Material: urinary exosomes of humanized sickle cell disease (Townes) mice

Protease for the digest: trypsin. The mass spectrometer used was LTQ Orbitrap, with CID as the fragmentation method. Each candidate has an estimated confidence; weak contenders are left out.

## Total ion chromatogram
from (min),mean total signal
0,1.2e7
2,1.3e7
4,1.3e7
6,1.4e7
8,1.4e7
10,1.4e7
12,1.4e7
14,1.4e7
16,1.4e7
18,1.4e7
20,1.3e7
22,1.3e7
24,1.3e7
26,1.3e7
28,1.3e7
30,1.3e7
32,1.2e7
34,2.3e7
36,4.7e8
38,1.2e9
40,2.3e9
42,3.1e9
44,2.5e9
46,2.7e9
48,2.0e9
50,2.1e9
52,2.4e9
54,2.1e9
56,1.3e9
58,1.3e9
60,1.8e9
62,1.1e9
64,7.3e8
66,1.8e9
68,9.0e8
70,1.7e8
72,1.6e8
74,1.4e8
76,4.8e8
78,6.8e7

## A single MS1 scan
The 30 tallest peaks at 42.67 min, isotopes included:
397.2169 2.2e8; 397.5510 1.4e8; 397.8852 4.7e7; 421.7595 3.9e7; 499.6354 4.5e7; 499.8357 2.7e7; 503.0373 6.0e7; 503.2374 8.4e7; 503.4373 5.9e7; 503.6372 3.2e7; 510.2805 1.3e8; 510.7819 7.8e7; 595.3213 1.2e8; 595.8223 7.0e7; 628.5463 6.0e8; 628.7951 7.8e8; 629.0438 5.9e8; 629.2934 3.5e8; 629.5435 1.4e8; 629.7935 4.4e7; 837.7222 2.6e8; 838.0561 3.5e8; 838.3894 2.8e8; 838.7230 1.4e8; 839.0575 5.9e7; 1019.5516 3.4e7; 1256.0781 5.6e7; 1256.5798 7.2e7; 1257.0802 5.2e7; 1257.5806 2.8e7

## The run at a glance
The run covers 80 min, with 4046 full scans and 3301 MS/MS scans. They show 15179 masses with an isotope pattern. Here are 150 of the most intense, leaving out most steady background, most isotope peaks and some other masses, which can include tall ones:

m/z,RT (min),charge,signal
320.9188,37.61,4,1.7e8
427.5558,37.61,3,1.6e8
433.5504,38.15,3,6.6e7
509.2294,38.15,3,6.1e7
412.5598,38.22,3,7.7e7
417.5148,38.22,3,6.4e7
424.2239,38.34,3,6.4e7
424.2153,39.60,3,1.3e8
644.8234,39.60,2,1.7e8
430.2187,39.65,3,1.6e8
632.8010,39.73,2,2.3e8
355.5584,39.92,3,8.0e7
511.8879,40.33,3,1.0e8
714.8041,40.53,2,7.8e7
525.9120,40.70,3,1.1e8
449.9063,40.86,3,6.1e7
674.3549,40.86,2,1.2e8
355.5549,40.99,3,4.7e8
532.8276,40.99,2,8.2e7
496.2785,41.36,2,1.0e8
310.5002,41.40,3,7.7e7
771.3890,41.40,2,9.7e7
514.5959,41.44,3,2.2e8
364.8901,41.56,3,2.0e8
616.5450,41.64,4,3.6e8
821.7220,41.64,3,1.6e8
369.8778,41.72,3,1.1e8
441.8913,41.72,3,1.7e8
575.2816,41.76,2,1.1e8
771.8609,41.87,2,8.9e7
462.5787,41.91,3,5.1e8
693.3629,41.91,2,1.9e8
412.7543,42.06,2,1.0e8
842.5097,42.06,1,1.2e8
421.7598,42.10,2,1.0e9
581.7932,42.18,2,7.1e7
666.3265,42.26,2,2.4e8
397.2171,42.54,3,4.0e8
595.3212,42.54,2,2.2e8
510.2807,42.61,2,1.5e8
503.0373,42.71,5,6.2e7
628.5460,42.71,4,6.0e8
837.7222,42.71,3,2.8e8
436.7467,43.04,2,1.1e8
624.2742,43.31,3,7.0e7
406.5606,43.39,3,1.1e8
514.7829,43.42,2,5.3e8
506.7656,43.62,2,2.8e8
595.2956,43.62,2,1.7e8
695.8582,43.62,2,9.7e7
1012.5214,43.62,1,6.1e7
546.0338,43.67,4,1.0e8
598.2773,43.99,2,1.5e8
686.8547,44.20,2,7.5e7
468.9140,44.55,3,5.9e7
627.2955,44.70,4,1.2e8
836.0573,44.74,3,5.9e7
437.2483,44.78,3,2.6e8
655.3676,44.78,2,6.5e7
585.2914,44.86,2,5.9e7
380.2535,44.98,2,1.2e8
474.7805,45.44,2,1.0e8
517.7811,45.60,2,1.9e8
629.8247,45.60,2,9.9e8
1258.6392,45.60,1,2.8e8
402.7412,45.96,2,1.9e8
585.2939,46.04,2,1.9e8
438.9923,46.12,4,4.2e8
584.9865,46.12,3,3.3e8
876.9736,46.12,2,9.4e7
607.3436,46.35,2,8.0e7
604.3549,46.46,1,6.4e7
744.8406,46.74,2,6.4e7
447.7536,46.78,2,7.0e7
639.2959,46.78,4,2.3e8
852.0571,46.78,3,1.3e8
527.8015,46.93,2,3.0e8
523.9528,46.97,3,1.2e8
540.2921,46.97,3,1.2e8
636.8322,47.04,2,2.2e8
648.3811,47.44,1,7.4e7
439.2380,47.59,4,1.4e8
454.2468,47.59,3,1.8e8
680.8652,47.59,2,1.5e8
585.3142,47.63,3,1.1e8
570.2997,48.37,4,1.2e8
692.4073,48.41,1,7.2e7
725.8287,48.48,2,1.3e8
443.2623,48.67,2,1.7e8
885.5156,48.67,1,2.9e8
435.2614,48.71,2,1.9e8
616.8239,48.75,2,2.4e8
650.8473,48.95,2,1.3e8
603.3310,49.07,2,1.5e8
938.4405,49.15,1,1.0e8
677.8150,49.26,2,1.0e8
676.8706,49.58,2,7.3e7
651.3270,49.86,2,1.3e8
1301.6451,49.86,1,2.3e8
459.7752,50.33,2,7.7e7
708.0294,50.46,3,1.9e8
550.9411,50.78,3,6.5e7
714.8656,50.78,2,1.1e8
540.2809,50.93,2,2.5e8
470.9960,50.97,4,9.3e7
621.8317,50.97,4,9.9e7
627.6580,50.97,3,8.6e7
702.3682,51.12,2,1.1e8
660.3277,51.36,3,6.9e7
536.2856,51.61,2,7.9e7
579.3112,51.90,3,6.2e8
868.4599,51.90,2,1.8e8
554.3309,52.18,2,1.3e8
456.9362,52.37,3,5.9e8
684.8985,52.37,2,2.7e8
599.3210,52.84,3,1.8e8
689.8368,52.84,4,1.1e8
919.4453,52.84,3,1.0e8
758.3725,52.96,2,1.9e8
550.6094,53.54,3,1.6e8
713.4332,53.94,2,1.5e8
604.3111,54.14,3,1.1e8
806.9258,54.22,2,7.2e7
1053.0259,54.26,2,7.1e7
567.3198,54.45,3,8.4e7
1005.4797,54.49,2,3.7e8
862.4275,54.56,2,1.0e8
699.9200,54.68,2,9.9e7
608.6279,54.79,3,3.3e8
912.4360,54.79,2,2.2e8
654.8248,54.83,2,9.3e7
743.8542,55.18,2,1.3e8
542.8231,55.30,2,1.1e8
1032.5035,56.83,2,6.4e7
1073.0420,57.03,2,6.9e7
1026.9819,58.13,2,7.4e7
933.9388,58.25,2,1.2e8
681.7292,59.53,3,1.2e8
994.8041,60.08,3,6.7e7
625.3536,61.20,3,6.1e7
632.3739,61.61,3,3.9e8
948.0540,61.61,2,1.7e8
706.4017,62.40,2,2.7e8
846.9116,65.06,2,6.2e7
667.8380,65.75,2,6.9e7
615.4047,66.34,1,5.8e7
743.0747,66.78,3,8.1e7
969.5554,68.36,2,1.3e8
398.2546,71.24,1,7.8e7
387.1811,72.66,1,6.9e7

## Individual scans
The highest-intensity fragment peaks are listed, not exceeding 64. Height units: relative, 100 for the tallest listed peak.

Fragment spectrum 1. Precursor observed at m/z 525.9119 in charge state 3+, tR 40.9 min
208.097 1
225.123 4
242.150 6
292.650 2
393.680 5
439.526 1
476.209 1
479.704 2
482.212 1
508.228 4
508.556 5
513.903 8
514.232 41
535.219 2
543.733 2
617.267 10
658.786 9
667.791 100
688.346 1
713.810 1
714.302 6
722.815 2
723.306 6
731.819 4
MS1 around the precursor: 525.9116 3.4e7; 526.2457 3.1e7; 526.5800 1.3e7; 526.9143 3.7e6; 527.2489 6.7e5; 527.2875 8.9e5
Interpreted peaks:
b_2-NH3: 225.123
b_2: 242.150
y_4++: 292.650
y_6++: 393.680
y_8++: 479.704
y_9-NH3++: 535.219
y_9++: 543.733
y_10++: 617.267
y_11-H2O++: 658.786
y_11++: 667.791
y_12-H2O++: 722.815
y_12-NH3++: 723.306
y_12++: 731.819
Top candidate: IQTFQGDSDHNWK
P(correct): 0.99
Competing matches: none found
Source protein: Meprin A subunit alpha (Mep1a, P28825)

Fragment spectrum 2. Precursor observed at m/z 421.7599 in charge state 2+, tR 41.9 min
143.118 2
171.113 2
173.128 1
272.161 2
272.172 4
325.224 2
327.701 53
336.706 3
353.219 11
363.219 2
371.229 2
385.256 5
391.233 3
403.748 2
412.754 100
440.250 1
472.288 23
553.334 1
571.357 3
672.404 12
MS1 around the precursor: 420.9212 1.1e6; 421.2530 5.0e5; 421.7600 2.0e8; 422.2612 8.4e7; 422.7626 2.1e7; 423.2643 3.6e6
Interpreted peaks:
a_2: 143.118
b_2: 171.113
b_3: 272.161
y_2: 272.172
y_6-H2O++: 327.701
y_6++: 336.706
b_4-H2O: 353.219
y_7-H2O++: 363.219
b_4: 371.229
y_3: 385.256
precursor-H2O++: 412.754
b_5-H2O: 440.250
y_4: 472.288
b_6-H2O: 553.334
y_5: 571.357
y_6: 672.404
Top candidate: VATVSLPR
P(correct): 0.99
Competing matches: none found
Source protein: Trypsin (P00761, Sus scrofa), a common contaminant

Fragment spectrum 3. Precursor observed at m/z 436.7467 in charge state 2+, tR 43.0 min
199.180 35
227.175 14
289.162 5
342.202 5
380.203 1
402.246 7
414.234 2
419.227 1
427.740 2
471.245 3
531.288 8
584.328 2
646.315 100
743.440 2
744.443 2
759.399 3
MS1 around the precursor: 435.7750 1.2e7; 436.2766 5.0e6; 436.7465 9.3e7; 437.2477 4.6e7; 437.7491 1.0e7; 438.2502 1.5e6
Interpreted peaks:
a_2: 199.180
b_2: 227.175
y_2: 289.162
b_3: 342.202
y_6++: 380.203
y_3: 402.246
precursor-H2O++: 427.740
b_4: 471.245
y_4: 531.288
b_5: 584.328
y_5: 646.315
y_6: 759.399
Top candidate: LLDELNR
P(correct): 0.99
Competing matches: none found
Source protein: Deoxyribonuclease-1 (Dnase1, P49183)

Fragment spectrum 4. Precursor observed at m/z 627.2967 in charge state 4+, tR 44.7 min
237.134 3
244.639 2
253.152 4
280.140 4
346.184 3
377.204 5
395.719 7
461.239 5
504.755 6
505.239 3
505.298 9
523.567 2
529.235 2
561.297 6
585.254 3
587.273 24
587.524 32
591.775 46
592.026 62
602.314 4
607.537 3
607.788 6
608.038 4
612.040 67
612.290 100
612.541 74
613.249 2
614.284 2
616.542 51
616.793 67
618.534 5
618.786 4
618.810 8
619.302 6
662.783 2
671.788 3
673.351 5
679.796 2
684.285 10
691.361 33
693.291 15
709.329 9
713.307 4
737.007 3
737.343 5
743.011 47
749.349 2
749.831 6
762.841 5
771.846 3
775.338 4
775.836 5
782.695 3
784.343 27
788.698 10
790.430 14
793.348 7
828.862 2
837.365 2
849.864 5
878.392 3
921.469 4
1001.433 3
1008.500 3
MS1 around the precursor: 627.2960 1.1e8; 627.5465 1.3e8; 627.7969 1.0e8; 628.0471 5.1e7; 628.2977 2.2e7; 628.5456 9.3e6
Interpreted peaks:
y_4-NH3++: 244.639
y_4++: 253.152
b_2: 280.140
y_6++: 346.184
y_3: 377.204
y_7++: 395.719
y_8++: 461.239
y_9++: 504.755
b_8++: 505.239
y_4: 505.298
b_13+++: 529.235
y_10++: 561.297
b_9++: 585.254
y_20++++: 591.775
y_20++++ isotope: 592.026
y_5-H2O: 602.314
y_6-H2O: 673.351
b_11-H2O++: 684.285
y_6: 691.361
b_11++: 693.291
y_18+++: 709.329
y_19+++: 743.011
y_13++: 749.349
b_12++: 749.831
b_13-H2O++: 784.343
y_20+++: 788.698
y_7: 790.430
b_13++: 793.348
b_14-H2O++: 849.864
y_15++: 878.392
y_8: 921.469
b_17++: 1001.433
y_9: 1008.500
Top candidate: [Carbamyl]-VHTVRDEEC[Carbamidomethyl]SELSMVADKTEK
P(correct): 0.80
Competing matches: another sequence or form - 0.20
Source protein: Major urinary protein 17 (Mup17, B5X0G2), if the peptide is right

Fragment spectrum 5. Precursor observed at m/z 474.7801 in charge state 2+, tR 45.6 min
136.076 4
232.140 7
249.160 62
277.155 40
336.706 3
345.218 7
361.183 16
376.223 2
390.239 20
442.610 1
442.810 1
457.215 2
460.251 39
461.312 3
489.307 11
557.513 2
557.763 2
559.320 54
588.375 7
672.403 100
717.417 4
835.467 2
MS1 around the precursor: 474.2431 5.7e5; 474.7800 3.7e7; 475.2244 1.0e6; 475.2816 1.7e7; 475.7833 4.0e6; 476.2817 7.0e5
Interpreted peaks:
imm. Y: 136.076
a_2: 249.160
b_2: 277.155
y_6++: 336.706
b_3: 376.223
y_4: 460.251
a_4: 461.312
b_4: 489.307
y_6: 672.403
Top candidate: YIVIDGLR
P(correct): 0.90
Competing matches: none found
Source protein: Volume-regulated anion channel subunit LRRC8A (Lrrc8a, Q80WG5)

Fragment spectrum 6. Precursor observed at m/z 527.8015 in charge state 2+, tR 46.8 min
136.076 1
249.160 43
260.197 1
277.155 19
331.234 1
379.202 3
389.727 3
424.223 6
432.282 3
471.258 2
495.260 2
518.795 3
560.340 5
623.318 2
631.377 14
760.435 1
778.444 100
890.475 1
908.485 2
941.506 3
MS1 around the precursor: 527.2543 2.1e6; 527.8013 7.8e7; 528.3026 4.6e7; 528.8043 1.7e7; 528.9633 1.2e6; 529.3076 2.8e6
Interpreted peaks:
imm. Y: 136.076
a_2: 249.160
y_2: 260.197
b_2: 277.155
y_3: 331.234
y_7++: 389.727
b_3: 424.223
y_4: 432.282
y_8++: 471.258
b_4: 495.260
precursor-H2O++: 518.795
y_5: 560.340
b_5: 623.318
y_6: 631.377
y_7-H2O: 760.435
y_7: 778.444
b_8-H2O: 890.475
b_8: 908.485
y_8: 941.506
Top candidate: IYFAQTALK
P(correct): 0.99
Competing matches: none found
Source protein: Pro-epidermal growth factor (Egf, P01132)

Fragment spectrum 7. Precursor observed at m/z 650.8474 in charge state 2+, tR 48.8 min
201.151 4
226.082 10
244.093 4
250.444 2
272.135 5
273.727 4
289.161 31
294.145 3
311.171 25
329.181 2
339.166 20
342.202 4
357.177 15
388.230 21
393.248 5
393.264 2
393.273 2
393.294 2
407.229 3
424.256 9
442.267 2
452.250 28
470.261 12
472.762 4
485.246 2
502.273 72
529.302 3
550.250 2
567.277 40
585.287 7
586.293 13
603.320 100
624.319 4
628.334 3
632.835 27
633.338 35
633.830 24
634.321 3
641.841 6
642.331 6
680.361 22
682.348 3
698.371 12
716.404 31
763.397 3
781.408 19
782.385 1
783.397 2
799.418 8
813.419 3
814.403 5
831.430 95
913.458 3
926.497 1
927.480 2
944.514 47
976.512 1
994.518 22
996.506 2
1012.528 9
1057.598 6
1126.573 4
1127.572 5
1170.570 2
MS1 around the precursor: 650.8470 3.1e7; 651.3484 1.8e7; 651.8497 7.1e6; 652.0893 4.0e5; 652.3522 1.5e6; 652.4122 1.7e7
Interpreted peaks:
b_2-H2O: 226.082
b_2: 244.093
y_2-NH3: 272.135
y_2: 289.161
a_3: 329.181
b_3-H2O: 339.166
int(IID): 342.202
b_3: 357.177
y_3: 388.230
a_4: 442.267
b_4-H2O: 452.250
b_4: 470.261
y_8++: 472.762
y_4-NH3: 485.246
y_4: 502.273
y_9++: 529.302
b_5-H2O: 567.277
b_5: 585.287
y_5-NH3: 586.293
y_5: 603.320
precursor-H2O++: 641.841
precursor-NH3++: 642.331
b_6-H2O: 680.361
b_6: 698.371
y_6: 716.404
b_7-H2O: 781.408
b_7-NH3: 782.385
b_7: 799.418
y_7-H2O: 813.419
y_7-NH3: 814.403
y_7: 831.430
b_8: 913.458
y_8-H2O: 926.497
y_8-NH3: 927.480
y_8: 944.514
b_9-H2O: 994.518
b_9: 1012.528
y_9: 1057.598
b_10: 1126.573
b_10 isotope: 1127.572
Top candidate: ENIIDLTNVNR
P(correct): 0.99
Competing matches: none found
Source protein: Major urinary protein 3 (Mup3, P04939)

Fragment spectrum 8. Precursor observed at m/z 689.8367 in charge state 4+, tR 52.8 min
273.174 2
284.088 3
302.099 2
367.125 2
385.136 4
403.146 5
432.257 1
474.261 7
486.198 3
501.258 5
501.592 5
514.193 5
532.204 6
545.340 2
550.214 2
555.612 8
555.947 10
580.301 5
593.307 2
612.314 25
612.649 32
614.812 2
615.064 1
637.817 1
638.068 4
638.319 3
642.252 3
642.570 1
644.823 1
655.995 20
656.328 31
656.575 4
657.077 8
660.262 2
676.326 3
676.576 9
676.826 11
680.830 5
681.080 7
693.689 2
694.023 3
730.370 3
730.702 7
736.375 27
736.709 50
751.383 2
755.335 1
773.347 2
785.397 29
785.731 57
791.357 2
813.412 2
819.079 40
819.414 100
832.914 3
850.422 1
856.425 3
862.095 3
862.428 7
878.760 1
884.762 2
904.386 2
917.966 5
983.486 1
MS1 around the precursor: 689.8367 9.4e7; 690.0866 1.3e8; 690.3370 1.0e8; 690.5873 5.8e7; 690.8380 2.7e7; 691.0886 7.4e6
Interpreted peaks:
y_4++: 273.174
b_3-H2O: 284.088
b_3: 302.099
b_4-H2O: 385.136
b_4: 403.146
y_3: 432.257
y_8++: 474.261
y_13+++: 501.258
y_13+++ isotope: 501.592
b_5-H2O: 532.204
y_4: 545.340
b_5: 550.214
y_14+++: 555.612
y_14+++ isotope: 555.947
y_10++: 580.301
y_15+++: 593.307
y_16+++: 612.314
y_16+++ isotope: 612.649
y_11++: 644.823
y_17+++: 655.995
y_17+++ isotope: 656.328
b_6-H2O: 660.262
y_18+++: 693.689
y_18+++ isotope: 694.023
y_6-NH3: 730.370
y_19+++: 736.375
y_19+++ isotope: 736.709
y_13++: 751.383
b_7-H2O: 773.347
y_20+++: 785.397
y_20+++ isotope: 785.731
b_7: 791.357
y_21+++: 819.079
y_21+++ isotope: 819.414
y_14++: 832.914
y_22+++: 862.095
y_22+++ isotope: 862.428
b_8-H2O: 904.386
y_16++: 917.966
y_17++: 983.486
Top candidate: DGETFQLMGLYGREPDLSSDIKER
P(correct): 0.99
Competing matches: none found
Source protein: Major urinary protein 11 (Mup11, P04938) (or a close relative)

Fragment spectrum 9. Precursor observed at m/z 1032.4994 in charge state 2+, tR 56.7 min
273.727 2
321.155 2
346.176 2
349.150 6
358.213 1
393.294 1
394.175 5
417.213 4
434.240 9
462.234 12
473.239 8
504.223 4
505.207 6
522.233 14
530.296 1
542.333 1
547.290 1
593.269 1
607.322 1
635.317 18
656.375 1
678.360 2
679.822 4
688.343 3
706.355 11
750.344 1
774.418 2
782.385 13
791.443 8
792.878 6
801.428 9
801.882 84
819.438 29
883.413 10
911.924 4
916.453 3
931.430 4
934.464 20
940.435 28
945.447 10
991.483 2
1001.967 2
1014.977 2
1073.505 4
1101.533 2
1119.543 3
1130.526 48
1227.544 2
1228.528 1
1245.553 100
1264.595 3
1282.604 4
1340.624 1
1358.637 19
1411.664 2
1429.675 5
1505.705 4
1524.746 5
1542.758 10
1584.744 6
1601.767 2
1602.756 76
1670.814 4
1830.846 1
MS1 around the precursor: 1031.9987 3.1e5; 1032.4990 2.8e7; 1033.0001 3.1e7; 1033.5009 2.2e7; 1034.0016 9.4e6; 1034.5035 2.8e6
Interpreted peaks:
int(GQY): 349.150
int(PFL): 358.213
y_3: 394.175
a_5: 434.240
b_5: 462.234
int(PFLN[Deamidated]): 473.239
y_4-H2O: 504.223
y_4-NH3: 505.207
y_4: 522.233
y_5: 635.317
a_7: 678.360
y_11++: 679.822
b_7-H2O: 688.343
b_7: 706.355
y_6: 782.385
a_8: 791.443
y_13-H2O++: 792.878
b_8-H2O: 801.428
y_13++: 801.882
b_8: 819.438
y_14++: 883.413
y_15++: 911.924
b_9-H2O: 916.453
y_16-H2O++: 931.430
b_9: 934.464
y_16++: 940.435
y_7: 945.447
b_10: 991.483
y_8: 1073.505
b_11-H2O: 1101.533
b_11: 1119.543
y_9: 1130.526
y_10-H2O: 1227.544
y_10-NH3: 1228.528
y_10: 1245.553
b_12-H2O: 1264.595
b_12: 1282.604
y_11-H2O: 1340.624
y_11: 1358.637
b_13-H2O: 1411.664
b_13: 1429.675
y_12: 1505.705
b_14-H2O: 1524.746
b_14: 1542.758
y_13-H2O: 1584.744
y_13: 1602.756
b_15: 1670.814
b_16: 1830.846
Top candidate: AIGGYPFLN[Deamidated]GQYFIQC[Carbamidomethyl]SK
P(correct): 0.99
Competing matches: none found
Source protein: Napsin-A (Napsa, O09043)

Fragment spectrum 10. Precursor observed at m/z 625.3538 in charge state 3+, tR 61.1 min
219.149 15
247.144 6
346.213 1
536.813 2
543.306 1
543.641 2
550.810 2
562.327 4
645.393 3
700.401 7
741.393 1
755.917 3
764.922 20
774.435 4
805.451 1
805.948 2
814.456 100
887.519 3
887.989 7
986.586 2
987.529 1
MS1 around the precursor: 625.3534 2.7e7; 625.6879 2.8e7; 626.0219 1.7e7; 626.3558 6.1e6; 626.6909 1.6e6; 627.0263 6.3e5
Interpreted peaks:
a_2: 219.149
b_2: 247.144
b_3: 346.213
y_14+++: 543.306
y_14+++ isotope: 543.641
b_9++: 550.810
y_10++: 562.327
y_6: 645.393
y_12++: 700.401
y_13-H2O++: 755.917
y_13++: 764.922
y_7: 774.435
y_14-H2O++: 805.451
y_14-NH3++: 805.948
y_14++: 814.456
y_8: 887.519
y_15++: 887.989
y_9: 986.586
b_8: 987.529
Top candidate: VFVEYIHVLENSLALK
P(correct): 0.99
Competing matches: none found
Source protein: Major urinary protein 20 (Mup20, Q5FW60)

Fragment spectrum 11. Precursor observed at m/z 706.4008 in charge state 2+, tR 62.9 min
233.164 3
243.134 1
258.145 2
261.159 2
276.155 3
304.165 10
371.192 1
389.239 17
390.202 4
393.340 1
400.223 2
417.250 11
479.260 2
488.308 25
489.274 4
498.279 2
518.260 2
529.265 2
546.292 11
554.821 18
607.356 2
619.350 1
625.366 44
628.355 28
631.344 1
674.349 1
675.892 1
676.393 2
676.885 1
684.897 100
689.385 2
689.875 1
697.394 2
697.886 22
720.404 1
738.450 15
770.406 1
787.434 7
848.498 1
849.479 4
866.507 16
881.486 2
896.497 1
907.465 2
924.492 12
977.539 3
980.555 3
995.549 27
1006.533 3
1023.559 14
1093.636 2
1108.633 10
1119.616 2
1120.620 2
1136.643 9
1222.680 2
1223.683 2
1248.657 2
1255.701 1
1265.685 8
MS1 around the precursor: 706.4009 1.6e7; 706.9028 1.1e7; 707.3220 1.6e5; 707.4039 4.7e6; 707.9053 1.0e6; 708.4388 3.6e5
Interpreted peaks:
int(FL-CO): 233.164
int(LE): 243.134
y_2-H2O: 258.145
int(FL): 261.159
y_2: 276.155
b_2: 304.165
int(LEQ): 371.192
y_3: 389.239
int(FLE): 390.202
b_3: 417.250
int(HVLE): 479.260
y_4: 488.308
y_8-H2O++: 489.274
y_8++: 498.279
int(FLEQ): 518.260
b_4: 546.292
y_9++: 554.821
y_5-H2O: 607.356
y_10-H2O++: 619.350
y_5: 625.366
y_10++: 628.355
b_5: 674.349
precursor-H2O++: 697.394
precursor-NH3++: 697.886
y_6: 738.450
b_6-NH3: 770.406
b_6: 787.434
y_7-H2O: 848.498
y_7-NH3: 849.479
y_7: 866.507
a_7: 896.497
b_7-NH3: 907.465
b_7: 924.492
y_8-H2O: 977.539
y_8: 995.549
b_8-NH3: 1006.533
b_8: 1023.559
y_9: 1108.633
b_9-NH3: 1119.616
b_9-NH3 isotope: 1120.620
b_9: 1136.643
b_10-NH3: 1248.657
y_10: 1255.701
b_10: 1265.685
Top candidate: [Carbamyl]-LFLEQIHVLEK
P(correct): 0.85
Competing matches: another sequence or form - 0.15
Source protein: Major urinary protein 2 (Mup2, P11589)

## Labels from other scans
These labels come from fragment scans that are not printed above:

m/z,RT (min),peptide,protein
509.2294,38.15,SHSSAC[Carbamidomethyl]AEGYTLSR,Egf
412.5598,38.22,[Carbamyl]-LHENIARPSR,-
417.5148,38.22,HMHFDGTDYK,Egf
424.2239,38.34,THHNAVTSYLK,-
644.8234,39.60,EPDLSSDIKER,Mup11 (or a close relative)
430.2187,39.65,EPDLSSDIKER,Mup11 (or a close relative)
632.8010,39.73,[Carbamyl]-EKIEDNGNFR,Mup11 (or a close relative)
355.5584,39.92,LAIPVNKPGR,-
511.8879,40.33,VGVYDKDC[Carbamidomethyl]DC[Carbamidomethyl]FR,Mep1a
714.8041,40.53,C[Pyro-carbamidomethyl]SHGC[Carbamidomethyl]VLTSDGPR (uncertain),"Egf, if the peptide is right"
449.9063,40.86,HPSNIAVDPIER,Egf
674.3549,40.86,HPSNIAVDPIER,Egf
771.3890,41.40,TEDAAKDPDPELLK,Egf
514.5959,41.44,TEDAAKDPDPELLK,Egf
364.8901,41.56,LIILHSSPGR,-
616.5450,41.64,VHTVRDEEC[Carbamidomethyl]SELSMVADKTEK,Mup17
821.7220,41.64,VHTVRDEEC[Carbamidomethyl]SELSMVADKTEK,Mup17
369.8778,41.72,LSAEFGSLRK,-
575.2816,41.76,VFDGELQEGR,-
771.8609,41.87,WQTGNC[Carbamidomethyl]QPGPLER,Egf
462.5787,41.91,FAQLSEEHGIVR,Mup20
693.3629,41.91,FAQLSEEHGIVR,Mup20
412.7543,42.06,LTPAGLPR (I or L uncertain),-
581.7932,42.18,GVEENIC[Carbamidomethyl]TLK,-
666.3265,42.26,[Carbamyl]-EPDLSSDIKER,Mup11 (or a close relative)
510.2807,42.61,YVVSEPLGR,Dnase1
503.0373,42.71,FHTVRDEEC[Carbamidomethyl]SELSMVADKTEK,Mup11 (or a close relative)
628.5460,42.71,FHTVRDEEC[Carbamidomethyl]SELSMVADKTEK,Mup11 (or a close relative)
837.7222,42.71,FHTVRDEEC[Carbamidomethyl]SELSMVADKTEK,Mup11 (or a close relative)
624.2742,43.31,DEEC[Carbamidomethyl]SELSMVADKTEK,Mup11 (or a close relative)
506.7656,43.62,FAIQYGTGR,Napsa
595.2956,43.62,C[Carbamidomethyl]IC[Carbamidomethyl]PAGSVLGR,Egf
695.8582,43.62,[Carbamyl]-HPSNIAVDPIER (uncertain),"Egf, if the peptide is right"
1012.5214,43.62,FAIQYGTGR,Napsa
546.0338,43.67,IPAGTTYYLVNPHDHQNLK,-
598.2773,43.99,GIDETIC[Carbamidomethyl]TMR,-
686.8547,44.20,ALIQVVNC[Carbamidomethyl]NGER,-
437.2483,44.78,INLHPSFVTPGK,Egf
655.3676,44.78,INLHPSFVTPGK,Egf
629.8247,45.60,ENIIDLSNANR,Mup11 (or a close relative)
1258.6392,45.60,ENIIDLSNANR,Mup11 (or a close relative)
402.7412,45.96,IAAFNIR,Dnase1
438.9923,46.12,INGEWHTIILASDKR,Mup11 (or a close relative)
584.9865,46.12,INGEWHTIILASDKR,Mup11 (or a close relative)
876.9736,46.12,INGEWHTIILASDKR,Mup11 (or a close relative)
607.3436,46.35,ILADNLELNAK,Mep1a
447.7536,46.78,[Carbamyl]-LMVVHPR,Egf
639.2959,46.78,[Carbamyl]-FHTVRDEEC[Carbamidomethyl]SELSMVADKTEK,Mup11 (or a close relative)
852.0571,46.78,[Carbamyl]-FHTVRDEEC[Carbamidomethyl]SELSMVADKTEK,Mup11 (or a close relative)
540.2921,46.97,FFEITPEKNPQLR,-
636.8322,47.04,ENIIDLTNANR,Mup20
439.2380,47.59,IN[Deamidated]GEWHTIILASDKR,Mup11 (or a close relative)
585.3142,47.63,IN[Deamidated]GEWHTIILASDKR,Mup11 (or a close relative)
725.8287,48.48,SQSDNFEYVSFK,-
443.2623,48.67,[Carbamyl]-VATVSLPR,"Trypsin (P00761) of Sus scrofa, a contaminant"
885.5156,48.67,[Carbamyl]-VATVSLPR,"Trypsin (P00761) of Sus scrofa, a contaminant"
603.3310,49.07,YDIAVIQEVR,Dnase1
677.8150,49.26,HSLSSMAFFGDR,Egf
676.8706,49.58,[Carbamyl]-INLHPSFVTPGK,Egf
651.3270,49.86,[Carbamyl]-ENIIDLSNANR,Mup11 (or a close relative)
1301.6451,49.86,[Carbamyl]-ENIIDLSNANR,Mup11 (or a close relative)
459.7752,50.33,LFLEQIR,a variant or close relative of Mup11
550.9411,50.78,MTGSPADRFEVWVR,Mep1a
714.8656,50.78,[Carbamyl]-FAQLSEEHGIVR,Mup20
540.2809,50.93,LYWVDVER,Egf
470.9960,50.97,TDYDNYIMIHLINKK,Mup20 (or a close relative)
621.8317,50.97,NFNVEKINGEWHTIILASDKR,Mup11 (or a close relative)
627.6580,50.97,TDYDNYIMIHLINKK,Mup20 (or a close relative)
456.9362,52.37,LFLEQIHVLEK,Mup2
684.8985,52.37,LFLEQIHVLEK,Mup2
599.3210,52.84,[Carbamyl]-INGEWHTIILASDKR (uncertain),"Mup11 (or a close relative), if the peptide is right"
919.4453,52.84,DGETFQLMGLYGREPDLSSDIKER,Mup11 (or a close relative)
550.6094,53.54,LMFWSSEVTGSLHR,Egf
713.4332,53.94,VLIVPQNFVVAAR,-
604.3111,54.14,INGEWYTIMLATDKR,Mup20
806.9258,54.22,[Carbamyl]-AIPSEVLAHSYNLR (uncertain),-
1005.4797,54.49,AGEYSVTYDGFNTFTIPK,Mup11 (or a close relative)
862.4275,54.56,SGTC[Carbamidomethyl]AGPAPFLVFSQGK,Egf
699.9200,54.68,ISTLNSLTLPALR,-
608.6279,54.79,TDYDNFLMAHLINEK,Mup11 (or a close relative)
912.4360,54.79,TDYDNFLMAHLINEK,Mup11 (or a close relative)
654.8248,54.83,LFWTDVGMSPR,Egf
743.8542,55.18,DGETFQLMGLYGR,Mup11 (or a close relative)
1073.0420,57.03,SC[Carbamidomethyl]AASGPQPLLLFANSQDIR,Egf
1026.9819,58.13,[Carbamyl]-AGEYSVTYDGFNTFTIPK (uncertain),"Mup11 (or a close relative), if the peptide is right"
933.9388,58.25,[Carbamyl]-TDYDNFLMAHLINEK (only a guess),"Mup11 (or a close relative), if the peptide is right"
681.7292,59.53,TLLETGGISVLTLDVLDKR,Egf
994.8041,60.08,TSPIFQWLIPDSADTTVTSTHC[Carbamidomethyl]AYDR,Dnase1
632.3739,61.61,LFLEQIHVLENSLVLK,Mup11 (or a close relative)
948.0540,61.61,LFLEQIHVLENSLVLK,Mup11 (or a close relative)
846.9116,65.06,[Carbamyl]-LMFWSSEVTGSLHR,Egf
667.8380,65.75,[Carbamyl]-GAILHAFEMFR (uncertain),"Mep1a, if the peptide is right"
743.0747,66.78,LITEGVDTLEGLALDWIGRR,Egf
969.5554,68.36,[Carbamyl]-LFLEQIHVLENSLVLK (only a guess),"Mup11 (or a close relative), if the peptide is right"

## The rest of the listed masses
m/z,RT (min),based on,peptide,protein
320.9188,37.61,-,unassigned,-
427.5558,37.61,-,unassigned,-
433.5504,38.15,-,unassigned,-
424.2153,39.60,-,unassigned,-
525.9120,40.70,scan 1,IQTFQGDSDHNWK,Mep1a
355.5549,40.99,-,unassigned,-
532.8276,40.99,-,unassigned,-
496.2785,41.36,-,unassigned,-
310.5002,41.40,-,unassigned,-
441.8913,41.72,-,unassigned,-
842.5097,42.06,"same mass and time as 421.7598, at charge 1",VATVSLPR,"Trypsin (P00761) of Sus scrofa, a contaminant"
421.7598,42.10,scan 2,VATVSLPR,"Trypsin (P00761) of Sus scrofa, a contaminant"
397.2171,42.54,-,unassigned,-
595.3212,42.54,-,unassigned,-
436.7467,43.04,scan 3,LLDELNR,Dnase1
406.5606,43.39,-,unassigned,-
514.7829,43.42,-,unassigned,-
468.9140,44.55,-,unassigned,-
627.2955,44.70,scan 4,[Carbamyl]-VHTVRDEEC[Carbamidomethyl]SELSMVADKTEK (uncertain),"Mup17, if the peptide is right"
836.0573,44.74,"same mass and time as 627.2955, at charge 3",[Carbamyl]-VHTVRDEEC[Carbamidomethyl]SELSMVADKTEK (uncertain),"Mup17, if the peptide is right"
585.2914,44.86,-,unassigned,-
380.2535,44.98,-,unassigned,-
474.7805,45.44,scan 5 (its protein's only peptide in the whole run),YIVIDGLR,Lrrc8a (rests on one peptide)
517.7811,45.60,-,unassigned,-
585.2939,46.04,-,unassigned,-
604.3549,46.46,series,"probably a PEG-type polymer or detergent, in a series 44.026 Da apart in neutral mass",-
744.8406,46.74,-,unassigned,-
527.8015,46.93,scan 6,IYFAQTALK,Egf
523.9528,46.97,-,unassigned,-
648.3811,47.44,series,"probably a PEG-type polymer or detergent, in a series 44.026 Da apart in neutral mass",-
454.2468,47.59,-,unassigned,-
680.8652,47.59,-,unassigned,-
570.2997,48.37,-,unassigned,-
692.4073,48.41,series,"probably a PEG-type polymer or detergent, in a series 44.026 Da apart in neutral mass",-
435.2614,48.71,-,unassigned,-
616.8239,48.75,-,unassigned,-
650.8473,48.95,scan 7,ENIIDLTNVNR,Mup3
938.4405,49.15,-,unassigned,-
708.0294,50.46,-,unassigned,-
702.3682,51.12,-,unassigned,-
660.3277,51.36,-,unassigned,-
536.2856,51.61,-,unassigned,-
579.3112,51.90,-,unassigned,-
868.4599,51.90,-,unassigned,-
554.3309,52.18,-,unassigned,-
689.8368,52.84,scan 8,DGETFQLMGLYGREPDLSSDIKER,Mup11 (or a close relative)
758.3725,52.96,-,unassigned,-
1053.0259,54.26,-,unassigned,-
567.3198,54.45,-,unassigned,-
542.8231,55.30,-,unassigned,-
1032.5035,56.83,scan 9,AIGGYPFLN[Deamidated]GQYFIQC[Carbamidomethyl]SK,Napsa
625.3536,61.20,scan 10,VFVEYIHVLENSLALK,Mup20
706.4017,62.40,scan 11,[Carbamyl]-LFLEQIHVLEK,Mup2
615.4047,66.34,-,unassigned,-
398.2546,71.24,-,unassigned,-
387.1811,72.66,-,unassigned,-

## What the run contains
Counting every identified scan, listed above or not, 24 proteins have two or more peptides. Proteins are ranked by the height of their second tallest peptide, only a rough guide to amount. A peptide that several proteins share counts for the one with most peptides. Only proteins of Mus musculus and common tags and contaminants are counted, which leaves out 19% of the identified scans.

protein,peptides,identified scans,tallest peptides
"Major urinary protein 11 (Mup11, P04938) (or a close relative)",29,537,9.9e8 7.9e8 6.0e8
"Pro-epidermal growth factor (Egf, P01132)",50,292,3.0e8 2.6e8 2.5e8
"Major urinary protein 20 (Mup20, Q5FW60)",14,82,5.1e8 2.2e8 1.1e8
"Deoxyribonuclease-1 (Dnase1, P49183)",11,51,1.9e8 1.5e8 1.5e8
"Meprin A subunit alpha (Mep1a, P28825)",15,86,1.1e8 1.0e8 8.0e7
"Napsin-A (Napsa, O09043)",6,43,2.8e8 6.4e7 5.1e7
"Pancreatic alpha-amylase 2a5 (Amy2a5, P00688)",13,39,4.1e7 4.0e7 3.6e7
"Lacrein (Gm1553, Q66VB7)",3,7,5.2e7 3.2e7 7.5e6
"Major urinary protein 2 (Mup2, P11589)",2,33,5.9e8 2.6e7
"Trypsin (P00761, Sus scrofa), a common contaminant",2,16,1.0e9 2.3e7
"Leucine-rich HEV glycoprotein (Lrg1, Q91XL1)",2,4,2.4e7 2.3e7
"Low-density lipoprotein receptor-related protein 2 (Lrp2, A2ARV4)",17,27,4.6e7 2.2e7 1.7e7
"Major urinary protein 17 (Mup17, B5X0G2)",2,26,3.6e8 1.8e7
"Major urinary protein 3 (Mup3, P04939)",5,13,1.3e8 1.5e7 1.2e7
"Carbonic anhydrase 1 (Ca1, P13634)",2,4,2.1e7 1.4e7
"Albumin (Alb, P07724)",4,7,2.3e7 9.8e6 3.3e6
"Major urinary protein 21 (Mup21, Q80YX8)",3,12,1.4e7 6.9e6 3.9e6
"Protein AMBP (Ambp, Q07456)",2,5,1.2e7 5.1e6
"Submaxillary gland androgen-regulated protein 2, isoform alpha (Smr2, O09133)",2,3,1.3e7 5.1e6
"Prolactin-inducible protein homolog (Pip, P02816)",2,2,5.8e6 3.6e6
"Keratin, type II cytoskeletal 1 (KRT1, P04264, Homo sapiens) (or a close relative), a common contaminant",2,2,7.7e6 3.0e6
"Protein LEG1 homolog (Leg1, Q8C6C9)",2,3,7.8e6 1.7e6
"Mucin-2 (Fcgbpl1, E9PVG8)",2,3,1.5e6 1.5e6
"Aminopeptidase N (Anpep, P97449)",2,4,6.6e6 1.0e6